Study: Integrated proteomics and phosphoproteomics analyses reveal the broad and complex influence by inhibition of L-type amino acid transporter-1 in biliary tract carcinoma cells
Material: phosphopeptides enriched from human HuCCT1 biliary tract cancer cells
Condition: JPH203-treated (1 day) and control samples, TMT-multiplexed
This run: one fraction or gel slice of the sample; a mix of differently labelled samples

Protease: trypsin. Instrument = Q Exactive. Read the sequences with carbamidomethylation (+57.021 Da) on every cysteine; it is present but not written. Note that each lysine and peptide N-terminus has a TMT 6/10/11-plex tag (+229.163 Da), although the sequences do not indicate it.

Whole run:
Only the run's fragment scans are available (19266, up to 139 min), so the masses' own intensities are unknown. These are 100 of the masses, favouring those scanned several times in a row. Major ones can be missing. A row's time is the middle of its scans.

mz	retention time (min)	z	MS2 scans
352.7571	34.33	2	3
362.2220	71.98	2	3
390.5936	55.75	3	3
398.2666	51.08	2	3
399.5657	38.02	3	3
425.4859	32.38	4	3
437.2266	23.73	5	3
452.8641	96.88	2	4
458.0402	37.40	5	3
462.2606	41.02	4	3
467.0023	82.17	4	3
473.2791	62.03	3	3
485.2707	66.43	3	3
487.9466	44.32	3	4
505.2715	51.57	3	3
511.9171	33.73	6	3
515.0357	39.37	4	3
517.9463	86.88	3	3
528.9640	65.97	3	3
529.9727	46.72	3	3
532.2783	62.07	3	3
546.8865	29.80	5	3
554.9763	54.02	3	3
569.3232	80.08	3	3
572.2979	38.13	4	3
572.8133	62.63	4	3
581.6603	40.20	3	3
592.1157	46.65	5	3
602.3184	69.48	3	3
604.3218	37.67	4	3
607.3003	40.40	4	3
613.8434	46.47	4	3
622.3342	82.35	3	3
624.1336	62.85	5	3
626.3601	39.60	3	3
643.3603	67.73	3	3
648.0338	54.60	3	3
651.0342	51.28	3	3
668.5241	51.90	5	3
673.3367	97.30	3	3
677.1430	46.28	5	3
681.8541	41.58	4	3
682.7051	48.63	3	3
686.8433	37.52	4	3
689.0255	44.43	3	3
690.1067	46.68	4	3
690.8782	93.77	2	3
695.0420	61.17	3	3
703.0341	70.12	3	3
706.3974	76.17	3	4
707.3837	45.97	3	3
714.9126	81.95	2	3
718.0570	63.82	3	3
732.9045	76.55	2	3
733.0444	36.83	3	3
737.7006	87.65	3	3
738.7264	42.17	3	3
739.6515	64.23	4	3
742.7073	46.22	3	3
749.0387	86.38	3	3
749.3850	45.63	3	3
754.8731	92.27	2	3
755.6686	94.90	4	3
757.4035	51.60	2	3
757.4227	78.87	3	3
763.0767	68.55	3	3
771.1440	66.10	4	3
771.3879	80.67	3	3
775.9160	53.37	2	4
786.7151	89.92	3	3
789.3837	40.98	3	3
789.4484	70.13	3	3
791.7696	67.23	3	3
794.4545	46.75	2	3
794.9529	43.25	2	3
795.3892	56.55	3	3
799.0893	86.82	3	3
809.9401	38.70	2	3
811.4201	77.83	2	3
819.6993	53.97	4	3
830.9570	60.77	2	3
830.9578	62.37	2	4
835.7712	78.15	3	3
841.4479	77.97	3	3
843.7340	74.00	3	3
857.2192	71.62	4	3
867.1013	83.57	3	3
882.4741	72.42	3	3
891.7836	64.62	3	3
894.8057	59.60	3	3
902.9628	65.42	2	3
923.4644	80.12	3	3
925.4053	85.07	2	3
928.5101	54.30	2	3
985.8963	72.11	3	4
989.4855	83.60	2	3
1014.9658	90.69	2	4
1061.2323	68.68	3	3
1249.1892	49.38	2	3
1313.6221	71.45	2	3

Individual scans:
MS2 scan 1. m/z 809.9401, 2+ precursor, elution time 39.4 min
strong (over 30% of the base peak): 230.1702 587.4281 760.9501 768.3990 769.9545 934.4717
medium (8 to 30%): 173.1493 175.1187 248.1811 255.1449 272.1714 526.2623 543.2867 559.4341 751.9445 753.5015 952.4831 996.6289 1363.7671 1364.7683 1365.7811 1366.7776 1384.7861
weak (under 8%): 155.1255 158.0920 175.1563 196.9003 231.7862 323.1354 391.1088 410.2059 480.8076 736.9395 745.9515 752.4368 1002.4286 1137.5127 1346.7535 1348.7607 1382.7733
Peak identities:
- 175.1187: y1 +R
- 272.1714: y2 +P
- 543.2867: y5 +PSS
- 768.3990: y7 +PQ
- 587.4281: b1 +K
- 158.0920: y1-NH3
- 255.1449: y2-NH3
- 526.2623: y5-NH3
- 934.4717: y9-H3PO4
- 753.5015: b3-H3PO4
- 559.4341: a1
- 760.9501: p-H3PO4++
- 410.2059: PQPS internal
- 230.1702: tag ion
What it could be:
* KPS[Phospho]PQPSSPR: 0.99
Protein: Cyclin-K (CCNK, O75909)

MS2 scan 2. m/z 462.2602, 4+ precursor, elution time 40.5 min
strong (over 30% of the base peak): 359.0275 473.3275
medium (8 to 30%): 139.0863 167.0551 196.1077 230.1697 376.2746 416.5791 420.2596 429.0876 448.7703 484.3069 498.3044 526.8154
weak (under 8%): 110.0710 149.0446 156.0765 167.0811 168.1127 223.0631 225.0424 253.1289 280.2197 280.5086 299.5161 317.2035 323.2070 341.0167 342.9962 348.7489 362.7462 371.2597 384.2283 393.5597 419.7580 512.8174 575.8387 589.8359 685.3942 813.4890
Peak identities:
- 376.2746: y1 +K
- 473.3275: y2 +P
- 420.2596: b3++ +KDH
- 280.5086: b3+++
- 526.8154: b5++ +NV
- 589.8359: b7-H3PO4++
- 110.0710: immonium H
- 230.1697: tag ion
What it could be:
* KDHNVGS[Phospho]PPK: 0.98
Protein: Bridge-like lipid transfer protein family member 3B (BLTP3B, A0JNW5)

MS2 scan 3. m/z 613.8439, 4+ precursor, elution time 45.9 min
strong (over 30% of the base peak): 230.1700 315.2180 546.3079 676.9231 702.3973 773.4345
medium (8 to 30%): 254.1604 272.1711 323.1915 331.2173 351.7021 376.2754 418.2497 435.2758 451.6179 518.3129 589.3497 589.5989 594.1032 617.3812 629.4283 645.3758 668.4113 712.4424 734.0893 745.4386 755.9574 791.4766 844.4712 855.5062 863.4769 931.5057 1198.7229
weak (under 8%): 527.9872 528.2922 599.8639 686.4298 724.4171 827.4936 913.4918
Peak identities:
- 376.2754: y1 +K
- 629.4283: y3 +PR
- 315.2180: y3++
- 331.2173: b1 +T
- 418.2497: b2 +S
- 546.3079: b3 +Q
- 645.3758: b4 +V
- 702.3973: b5 +G
- 773.4345: b6 +A
- 844.4712: b7 +A
- 931.5057: b8 +S
- 827.4936: y5-H3PO4
- 676.9231: y8-H3PO4++
- 712.4424: y9-H3PO4++
- 755.9574: y10-H3PO4++
- 791.4766: y11-H3PO4++
- 855.5062: y13-H3PO4++
- 528.2922: b3-H2O
- 913.4918: b8-H2O
- 863.4769: b14-H3PO4++
- 518.3129: a3
- 617.3812: a4
- 745.4386: a6
- 589.3497: p-H3PO4++++
- 254.1604: PR internal
- 230.1700: tag ion
- 589.5989: p-H3PO4++++ iso1
What it could be:
* TSQVGAASAPAKES[Phospho]PRK: 0.99
Protein: Treacle protein (TCOF1, Q13428)

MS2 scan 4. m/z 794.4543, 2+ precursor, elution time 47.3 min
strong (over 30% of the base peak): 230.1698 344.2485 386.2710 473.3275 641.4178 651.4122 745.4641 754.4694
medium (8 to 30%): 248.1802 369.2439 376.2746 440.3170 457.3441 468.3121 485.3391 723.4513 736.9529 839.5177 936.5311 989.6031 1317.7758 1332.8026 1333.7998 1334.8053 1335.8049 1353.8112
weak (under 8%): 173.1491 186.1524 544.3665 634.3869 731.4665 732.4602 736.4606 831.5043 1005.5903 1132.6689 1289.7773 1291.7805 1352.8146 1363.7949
Peak identities:
- 376.2746: y1 +K
- 473.3275: y2 +P
- 544.3665: y3 +A
- 641.4178: y4 +P
- 839.5177: y6 +PT
- 386.2710: b1 +R
- 485.3391: b2 +V
- 1005.5903: y8-H3PO4
- 468.3121: b2-NH3
- 651.4122: b4-H3PO4
- 457.3441: a2
- 745.4641: p-H3PO4++
- 230.1698: tag ion
What it could be:
* RVPS[Phospho]PTPAPK: 0.99
Protein: Serine/arginine repetitive matrix protein 2 (SRRM2, Q9UQ35)

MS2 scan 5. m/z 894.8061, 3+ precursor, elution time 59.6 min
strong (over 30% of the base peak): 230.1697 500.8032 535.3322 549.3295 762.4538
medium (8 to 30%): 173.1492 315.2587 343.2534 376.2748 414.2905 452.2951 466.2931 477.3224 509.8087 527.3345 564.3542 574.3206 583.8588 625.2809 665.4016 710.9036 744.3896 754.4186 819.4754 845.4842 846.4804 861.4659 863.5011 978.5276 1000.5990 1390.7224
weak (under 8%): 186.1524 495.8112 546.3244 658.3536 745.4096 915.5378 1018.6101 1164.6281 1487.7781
Peak identities:
- 376.2748: y1 +K
- 477.3224: y2 +T
- 564.3542: y3 +S
- 665.4016: y4 +T
- 762.4538: y5 +P
- 863.5011: y6 +T
- 978.5276: y7 +D
- 1164.6281: y9 +SV
- 1390.7224: y11 +PE
- 1487.7781: y12 +P
- 744.3896: y12++
- 343.2534: b1 +I
- 414.2905: b2 +A
- 574.3206: b3 +C
- 466.2931: b4++ +K
- 845.4842: y6-H2O
- 846.4804: y6-NH3
- 1000.5990: b5-H3PO4
- 500.8032: b5-H3PO4++
- 549.3295: b6-H3PO4++
- 710.9036: b9-H3PO4++
- 754.4186: b10-H3PO4++
- 861.4659: b12-H3PO4++
- 315.2587: a1
- 546.3244: a3
- 625.2809: PPESVD internal
- 230.1697: tag ion
What it could be:
* IACKS[Phospho]PPPESVDTPTSTK: 0.99
Protein: Proliferation marker protein Ki-67 (MKI67, P46013)

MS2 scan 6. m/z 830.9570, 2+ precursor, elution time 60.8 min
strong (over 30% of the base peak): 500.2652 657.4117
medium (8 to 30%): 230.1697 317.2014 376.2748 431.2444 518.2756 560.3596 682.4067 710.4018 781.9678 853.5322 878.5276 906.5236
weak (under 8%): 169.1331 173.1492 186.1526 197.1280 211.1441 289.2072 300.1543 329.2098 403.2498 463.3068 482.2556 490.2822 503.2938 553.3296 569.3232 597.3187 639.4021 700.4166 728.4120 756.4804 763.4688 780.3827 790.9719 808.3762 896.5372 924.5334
Peak identities:
- 376.2748: y1 +K
- 463.3068: y2 +S
- 560.3596: y3 +P
- 657.4117: y4 +P
- 756.4804: y5 +V
- 853.5322: y6 +P
- 317.2014: b1 +S
- 431.2444: b2 +N
- 808.3762: b5 +S[Phospho]PL
- 639.4021: y4-H2O
- 500.2652: b3-H3PO4
- 597.3187: b4-H3PO4
- 710.4018: b5-H3PO4
- 906.5236: b7-H3PO4
- 289.2072: a1
- 403.2498: a2
- 780.3827: a5
- 781.9678: p-H3PO4++
- 169.1331: PV-CO internal
- 197.1280: PV internal
- 211.1441: PL internal
- 230.1697: tag ion
What it could be:
* SNS[Phospho]PLPVPPSK: 0.99
Protein: Serine/arginine-rich splicing factor 6 (SRSF6, Q13247)

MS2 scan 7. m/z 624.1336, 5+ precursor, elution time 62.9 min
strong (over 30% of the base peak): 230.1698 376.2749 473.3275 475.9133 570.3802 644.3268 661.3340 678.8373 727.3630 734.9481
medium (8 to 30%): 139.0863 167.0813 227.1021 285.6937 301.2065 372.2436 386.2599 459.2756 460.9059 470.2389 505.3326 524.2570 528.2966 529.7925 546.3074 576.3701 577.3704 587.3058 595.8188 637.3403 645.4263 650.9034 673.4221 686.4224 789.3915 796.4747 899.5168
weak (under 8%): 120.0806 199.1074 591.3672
Peak identities:
- 376.2749: y1 +K
- 473.3275: y2 +P
- 570.3802: y3 +P
- 285.6937: y3++
- 796.4747: y5 +PE
- 577.3704: y6++ +K
- 650.9034: y7++ +F
- 686.4224: y8++ +A
- 734.9481: y9++ +P
- 301.2065: b1 +A
- 372.2436: b2 +A
- 459.2756: b3 +S
- 546.3074: b4 +S
- 661.3340: b5 +D
- 789.3915: b6 +Q
- 529.7925: b8++ +LR
- 587.3058: b9++ +D
- 644.3268: b10++ +N
- 528.2966: b4-H2O
- 678.8373: b11-H3PO4++
- 727.3630: b12-H3PO4++
- 199.1074: PE-CO internal
- 227.1021: PE internal
- 505.3326: FK internal
- 576.3701: AFK internal
- 673.4221: PAFK internal
- 899.5168: PAFKPE internal
- 120.0806: immonium F
- 230.1698: tag ion
What it could be:
* AASSDQLRDNS[Phospho]PPPAFKPEPPK: 0.99
Protein: Tight junction protein 2 (TJP2, Q9UDY2)

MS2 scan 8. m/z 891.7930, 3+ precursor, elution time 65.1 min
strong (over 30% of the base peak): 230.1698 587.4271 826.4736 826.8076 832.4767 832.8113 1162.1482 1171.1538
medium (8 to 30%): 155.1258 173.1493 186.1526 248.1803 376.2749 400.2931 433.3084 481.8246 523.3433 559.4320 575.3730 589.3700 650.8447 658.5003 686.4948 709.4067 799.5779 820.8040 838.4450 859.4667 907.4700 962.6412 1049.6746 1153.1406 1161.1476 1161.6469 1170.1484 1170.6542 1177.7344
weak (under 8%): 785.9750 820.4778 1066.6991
Peak identities:
- 376.2749: y1 +K
- 523.3433: y2 +F
- 709.4067: y4 +GE
- 838.4450: y5 +E
- 587.4271: b1 +K
- 686.4948: b2 +V
- 799.5779: b3 +I
- 400.2931: b3++
- 962.6412: b4 +Y
- 481.8246: b4++
- 1049.6746: b5 +S
- 1177.7344: b6 +Q
- 589.3700: b6++
- 907.4700: y6-H3PO4
- 785.9750: b10-H3PO4++
- 559.4320: a1
- 658.5003: a2
- 230.1698: tag ion
What it could be:
* KVIYSQPS[Phospho]ARS[Phospho]EGEFK: 0.99
Protein: Junctional adhesion molecule A (F11R, Q9Y624)

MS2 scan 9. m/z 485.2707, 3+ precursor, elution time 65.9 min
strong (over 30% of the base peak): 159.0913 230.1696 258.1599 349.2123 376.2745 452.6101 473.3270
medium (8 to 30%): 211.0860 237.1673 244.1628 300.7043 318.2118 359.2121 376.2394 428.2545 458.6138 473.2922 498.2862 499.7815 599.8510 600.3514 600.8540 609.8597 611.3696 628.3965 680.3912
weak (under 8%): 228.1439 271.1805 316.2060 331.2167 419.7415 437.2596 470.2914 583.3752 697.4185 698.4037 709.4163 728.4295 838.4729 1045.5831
Peak identities:
- 376.2745: y1 +K
- 473.3270: y2 +P
- 237.1673: y2++
- 359.2121: b1 +E
- 258.1599: b2++ +R
- 628.3965: b3 +L
- 728.4295: y4-H3PO4
- 498.2862: b2-NH3
- 611.3696: b3-NH3
- 697.4185: b4-H3PO4
- 349.2123: b4-H3PO4++
- 331.2167: a1
- 452.6101: p-H3PO4+++
- 159.0913: immonium W
- 230.1696: tag ion
What it could be:
* ERLS[Phospho]WPK: 0.99
Protein: Protein AHNAK2 (AHNAK2, Q8IVF2)

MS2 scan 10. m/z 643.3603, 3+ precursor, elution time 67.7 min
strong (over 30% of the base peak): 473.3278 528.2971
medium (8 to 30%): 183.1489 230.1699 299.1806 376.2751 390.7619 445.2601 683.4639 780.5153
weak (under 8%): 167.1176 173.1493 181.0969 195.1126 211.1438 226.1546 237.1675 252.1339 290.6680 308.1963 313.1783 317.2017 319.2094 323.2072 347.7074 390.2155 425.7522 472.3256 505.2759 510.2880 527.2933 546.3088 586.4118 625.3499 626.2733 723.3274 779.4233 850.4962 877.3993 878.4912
Peak identities:
- 376.2751: y1 +K
- 473.3278: y2 +P
- 237.1675: y2++
- 586.4118: y3 +I
- 683.4639: y4 +P
- 780.5153: y5 +P
- 390.7619: y5++
- 317.2017: b1 +S
- 445.2601: b2 +Q
- 626.2733: b3 +T[Phospho]
- 723.3274: b4 +P
- 877.3993: b6 +PG
- 528.2971: b3-H3PO4
- 625.3499: b4-H3PO4
- 779.4233: b6-H3PO4
- 878.4912: b7-H3PO4
- 167.1176: PP-CO internal
- 183.1489: PI-CO internal
- 195.1126: PP internal
- 211.1438: PI internal
- 252.1339: PPG internal
- 308.1963: PPI internal
- 230.1699: tag ion
What it could be:
* SQT[Phospho]PPGVATPPIPK: 0.99
Protein: Mediator of RNA polymerase II transcription subunit 1 (MED1, Q15648)

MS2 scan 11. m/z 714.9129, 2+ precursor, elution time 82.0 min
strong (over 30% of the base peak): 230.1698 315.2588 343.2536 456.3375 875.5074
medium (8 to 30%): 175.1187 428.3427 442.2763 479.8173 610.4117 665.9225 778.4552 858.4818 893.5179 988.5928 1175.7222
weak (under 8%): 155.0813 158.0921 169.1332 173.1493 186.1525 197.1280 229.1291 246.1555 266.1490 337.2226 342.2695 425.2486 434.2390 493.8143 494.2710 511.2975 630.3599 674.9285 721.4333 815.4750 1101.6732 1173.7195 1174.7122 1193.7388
Peak identities:
- 175.1187: y1 +R
- 246.1555: y2 +A
- 442.2763: y4 +PV
- 343.2536: b1 +L
- 456.3375: b2 +I
- 610.4117: b4 +PG
- 158.0921: y1-NH3
- 229.1291: y2-NH3
- 425.2486: y4-NH3
- 511.2975: y5-H3PO4
- 721.4333: y7-H3PO4
- 778.4552: y8-H3PO4
- 875.5074: y9-H3PO4
- 988.5928: y10-H3PO4
- 315.2588: a1
- 428.3427: a2
- 665.9225: p-H3PO4++
- 155.0813: PG internal
- 169.1332: PV-CO internal
- 197.1280: PV internal
- 230.1698: tag ion
What it could be:
* LIPGPLS[Phospho]PVAR: 0.99
Protein: Protein PRRC2A (PRRC2A, P48634)

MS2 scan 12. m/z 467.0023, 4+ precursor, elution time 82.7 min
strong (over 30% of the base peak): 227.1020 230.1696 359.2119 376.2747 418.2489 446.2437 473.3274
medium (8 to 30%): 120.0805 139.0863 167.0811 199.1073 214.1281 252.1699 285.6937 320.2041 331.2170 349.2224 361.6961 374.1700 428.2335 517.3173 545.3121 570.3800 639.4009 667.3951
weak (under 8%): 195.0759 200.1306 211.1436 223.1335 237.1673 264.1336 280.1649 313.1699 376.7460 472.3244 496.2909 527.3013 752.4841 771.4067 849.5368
Peak identities:
- 376.2747: y1 +K
- 473.3274: y2 +P
- 237.1673: y2++
- 570.3800: y3 +P
- 285.6937: y3++
- 359.2119: b1 +E
- 446.2437: b2 +S
- 545.3121: b3 +V
- 771.4067: b5 +PE
- 639.4009: y4-H3PO4
- 320.2041: y4-H3PO4++
- 752.4841: y5-H3PO4
- 376.7460: y5-H3PO4++
- 849.5368: y6-H3PO4
- 428.2335: b2-H2O
- 527.3013: b3-H2O
- 331.2170: a1
- 418.2489: a2
- 517.3173: a3
- 199.1073: PE-CO internal
- 211.1436: PL internal
- 227.1020: PE internal
- 374.1700: PEF internal
- 120.0805: immonium F
- 230.1696: tag ion
What it could be:
* ESVPEFPLS[Phospho]PPK: 0.99
Protein: Stathmin (STMN1, P16949)

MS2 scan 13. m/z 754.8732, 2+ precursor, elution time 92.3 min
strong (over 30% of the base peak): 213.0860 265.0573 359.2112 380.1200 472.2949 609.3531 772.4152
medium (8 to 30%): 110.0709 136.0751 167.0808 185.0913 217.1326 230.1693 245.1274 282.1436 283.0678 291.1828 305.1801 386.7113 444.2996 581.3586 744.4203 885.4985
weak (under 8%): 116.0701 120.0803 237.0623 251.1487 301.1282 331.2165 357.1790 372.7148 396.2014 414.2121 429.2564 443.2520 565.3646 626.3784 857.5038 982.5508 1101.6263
Peak identities:
- 116.0701: y1 +P
- 283.0678: y2 +S[Phospho]
- 380.1200: y3 +P
- 359.2112: b1 +E
- 472.2949: b2 +L
- 609.3531: b3 +H
- 772.4152: b4 +Y
- 885.4985: b5 +L
- 443.2520: b5++
- 982.5508: b6 +P
- 185.0913: y2-H3PO4
- 265.0573: y2-H2O
- 282.1436: y3-H3PO4
- 331.2165: a1
- 444.2996: a2
- 581.3586: a3
- 744.4203: a4
- 857.5038: a5
- 217.1326: PF-CO internal
- 245.1274: PF internal
- 251.1487: LH internal
- 301.1282: HY internal
- 414.2121: LHY internal
- 110.0709: immonium H
- 120.0803: immonium F
- 136.0751: immonium Y
- 230.1693: tag ion
What it could be:
* ELHYLPFPS[Phospho]P: 0.99
Protein: Melanoregulin (MREG, Q8N565)

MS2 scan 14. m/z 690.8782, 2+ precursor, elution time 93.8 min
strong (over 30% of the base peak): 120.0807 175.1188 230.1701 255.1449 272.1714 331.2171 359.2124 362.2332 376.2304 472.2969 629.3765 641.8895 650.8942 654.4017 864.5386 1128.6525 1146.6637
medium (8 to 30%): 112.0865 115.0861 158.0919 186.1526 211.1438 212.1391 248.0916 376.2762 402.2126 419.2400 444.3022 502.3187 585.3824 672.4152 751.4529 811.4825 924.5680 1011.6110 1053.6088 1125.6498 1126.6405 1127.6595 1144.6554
Peak identities:
- 175.1188: y1 +R
- 272.1714: y2 +P
- 419.2400: y3 +F
- 629.3765: y5 +PL
- 359.2124: b1 +E
- 472.2969: b2 +I
- 585.3824: b3 +L
- 158.0919: y1-NH3
- 255.1449: y2-NH3
- 402.2126: y3-NH3
- 811.4825: y7-H3PO4
- 924.5680: y8-H3PO4
- 654.4017: b4-H3PO4
- 751.4529: b5-H3PO4
- 864.5386: b6-H3PO4
- 1011.6110: b7-H3PO4
- 331.2171: a1
- 444.3022: a2
- 641.8895: p-H3PO4++
- 211.1438: PL internal
- 112.0865: immonium R-NH3
- 120.0807: immonium F
- 230.1701: tag ion
What it could be:
* EILS[Phospho]PLFPR: 0.99
Protein: Protein TASOR 2 (TASOR2, Q5VWN6)

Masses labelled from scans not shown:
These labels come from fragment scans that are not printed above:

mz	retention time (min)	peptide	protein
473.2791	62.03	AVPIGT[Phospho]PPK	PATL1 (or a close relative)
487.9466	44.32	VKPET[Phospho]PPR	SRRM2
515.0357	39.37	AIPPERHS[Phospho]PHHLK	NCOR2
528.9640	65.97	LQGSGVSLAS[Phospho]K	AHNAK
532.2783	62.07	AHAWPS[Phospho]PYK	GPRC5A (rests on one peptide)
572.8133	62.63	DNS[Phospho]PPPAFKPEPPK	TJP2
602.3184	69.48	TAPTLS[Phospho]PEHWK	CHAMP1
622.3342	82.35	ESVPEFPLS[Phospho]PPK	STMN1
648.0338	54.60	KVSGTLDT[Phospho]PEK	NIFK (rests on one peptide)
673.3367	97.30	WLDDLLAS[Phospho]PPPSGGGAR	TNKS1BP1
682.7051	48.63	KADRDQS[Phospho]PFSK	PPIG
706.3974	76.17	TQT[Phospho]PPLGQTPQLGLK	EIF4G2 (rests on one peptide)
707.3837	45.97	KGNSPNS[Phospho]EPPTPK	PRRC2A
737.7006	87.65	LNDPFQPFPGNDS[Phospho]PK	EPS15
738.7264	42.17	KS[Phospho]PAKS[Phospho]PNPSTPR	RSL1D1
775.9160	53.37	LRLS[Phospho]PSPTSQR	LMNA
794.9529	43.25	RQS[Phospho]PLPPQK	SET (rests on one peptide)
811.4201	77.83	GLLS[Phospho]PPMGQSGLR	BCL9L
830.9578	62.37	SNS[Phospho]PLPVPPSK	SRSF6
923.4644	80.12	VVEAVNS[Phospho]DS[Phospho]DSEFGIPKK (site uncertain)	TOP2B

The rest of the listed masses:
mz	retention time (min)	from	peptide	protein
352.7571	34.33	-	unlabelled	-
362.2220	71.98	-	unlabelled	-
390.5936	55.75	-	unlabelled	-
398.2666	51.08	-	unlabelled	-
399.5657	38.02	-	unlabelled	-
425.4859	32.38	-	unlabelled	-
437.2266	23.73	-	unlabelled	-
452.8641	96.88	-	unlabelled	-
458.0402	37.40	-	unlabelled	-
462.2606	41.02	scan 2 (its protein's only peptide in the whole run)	KDHNVGS[Phospho]PPK	BLTP3B (rests on one peptide)
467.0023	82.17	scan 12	ESVPEFPLS[Phospho]PPK	STMN1
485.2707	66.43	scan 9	ERLS[Phospho]WPK	AHNAK2
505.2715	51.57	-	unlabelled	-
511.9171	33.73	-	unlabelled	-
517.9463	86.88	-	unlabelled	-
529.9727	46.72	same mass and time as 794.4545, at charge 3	RVPS[Phospho]PTPAPK	SRRM2
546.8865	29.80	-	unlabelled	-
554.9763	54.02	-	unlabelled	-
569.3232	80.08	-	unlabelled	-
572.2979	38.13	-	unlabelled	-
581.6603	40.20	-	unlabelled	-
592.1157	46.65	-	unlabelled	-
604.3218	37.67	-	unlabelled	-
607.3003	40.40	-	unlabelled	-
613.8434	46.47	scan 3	TSQVGAASAPAKES[Phospho]PRK	TCOF1
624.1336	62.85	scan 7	AASSDQLRDNS[Phospho]PPPAFKPEPPK	TJP2
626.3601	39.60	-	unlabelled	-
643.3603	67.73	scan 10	SQT[Phospho]PPGVATPPIPK	MED1
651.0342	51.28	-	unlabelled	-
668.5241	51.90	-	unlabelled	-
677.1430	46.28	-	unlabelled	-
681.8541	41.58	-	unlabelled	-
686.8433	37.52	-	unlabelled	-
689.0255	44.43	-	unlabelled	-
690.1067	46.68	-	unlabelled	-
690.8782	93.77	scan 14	EILS[Phospho]PLFPR	TASOR2
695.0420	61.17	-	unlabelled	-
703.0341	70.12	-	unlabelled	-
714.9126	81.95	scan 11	LIPGPLS[Phospho]PVAR	PRRC2A
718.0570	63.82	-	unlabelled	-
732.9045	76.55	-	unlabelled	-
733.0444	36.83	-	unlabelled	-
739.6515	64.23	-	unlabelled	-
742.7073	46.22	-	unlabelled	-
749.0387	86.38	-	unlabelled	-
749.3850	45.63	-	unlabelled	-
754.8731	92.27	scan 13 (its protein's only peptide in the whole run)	ELHYLPFPS[Phospho]P	MREG (rests on one peptide)
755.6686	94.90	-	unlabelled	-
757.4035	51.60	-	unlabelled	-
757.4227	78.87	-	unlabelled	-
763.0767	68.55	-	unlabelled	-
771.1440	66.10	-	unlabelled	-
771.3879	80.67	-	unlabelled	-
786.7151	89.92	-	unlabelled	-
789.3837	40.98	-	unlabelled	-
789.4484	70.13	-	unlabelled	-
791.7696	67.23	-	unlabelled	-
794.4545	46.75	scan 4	RVPS[Phospho]PTPAPK	SRRM2
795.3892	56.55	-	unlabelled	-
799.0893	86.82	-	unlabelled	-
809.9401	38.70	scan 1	KPS[Phospho]PQPSSPR	CCNK
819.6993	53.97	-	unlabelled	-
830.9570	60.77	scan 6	SNS[Phospho]PLPVPPSK	SRSF6
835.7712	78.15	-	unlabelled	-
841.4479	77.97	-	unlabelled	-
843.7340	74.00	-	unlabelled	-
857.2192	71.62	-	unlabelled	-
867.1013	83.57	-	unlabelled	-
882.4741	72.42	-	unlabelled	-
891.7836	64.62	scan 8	KVIYSQPS[Phospho]ARS[Phospho]EGEFK	F11R
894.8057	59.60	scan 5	IACKS[Phospho]PPPESVDTPTSTK	MKI67
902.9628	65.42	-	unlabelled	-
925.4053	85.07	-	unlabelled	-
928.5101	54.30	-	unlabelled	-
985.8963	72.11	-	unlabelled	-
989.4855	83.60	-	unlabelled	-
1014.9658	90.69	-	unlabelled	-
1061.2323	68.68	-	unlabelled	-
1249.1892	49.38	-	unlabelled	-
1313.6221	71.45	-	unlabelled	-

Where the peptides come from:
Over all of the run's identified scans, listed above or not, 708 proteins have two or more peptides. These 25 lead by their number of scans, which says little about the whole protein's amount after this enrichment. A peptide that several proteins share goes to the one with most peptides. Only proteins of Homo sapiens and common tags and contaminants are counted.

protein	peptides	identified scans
Proliferation marker protein Ki-67 (MKI67, P46013)	46	98
Serine/arginine repetitive matrix protein 2 (SRRM2, Q9UQ35)	41	96
Treacle protein (TCOF1, Q13428)	19	75
Serine/arginine repetitive matrix protein 1 (SRRM1, Q8IYB3)	24	72
Neuroblast differentiation-associated protein AHNAK (AHNAK, Q09666)	32	62
Bcl-2-associated transcription factor 1 (BCLAF1, Q9NYF8)	19	57
Tight junction protein 2 (TJP2, Q9UDY2)	14	45
Hepatoma-derived growth factor (HDGF, P51858)	5	44
Thyroid hormone receptor-associated protein 3 (THRAP3, Q9Y2W1)	13	42
Prelamin-A/C (LMNA, P02545)	7	42
Nucleolin (NCL, P19338)	13	40
Microtubule-associated protein 4 (MAP4, P27816)	9	39
RNA-binding protein with serine-rich domain 1 (RNPS1, Q15287)	2	37
Myosin phosphatase Rho-interacting protein (MPRIP, Q6WCQ1)	14	36
Stathmin (STMN1, P16949)	7	36
Eukaryotic translation initiation factor 4 gamma 1 (EIF4G1, Q04637)	4	36
Splicing factor 3B subunit 1 (SF3B1, O75533)	8	34
Chromosome alignment-maintaining phosphoprotein 1 (CHAMP1, Q96JM3)	13	33
Histone H1.4 (H1-4, P10412)	13	32
Keratin, type II cytoskeletal 7 (KRT7, P08729)	18	31
Serine/arginine-rich splicing factor 6 (SRSF6, Q13247)	4	29
Histone H1.3 (H1-3, P16402)	6	28
Zinc finger CCCH domain-containing protein 13 (ZC3H13, Q5T200)	11	27
Isoform 2 of Ribonucleoprotein PTB-binding 1 (RAVER1, Q8IY67-2)	6	27
Microtubule-associated protein 1B (MAP1B, P46821)	12	26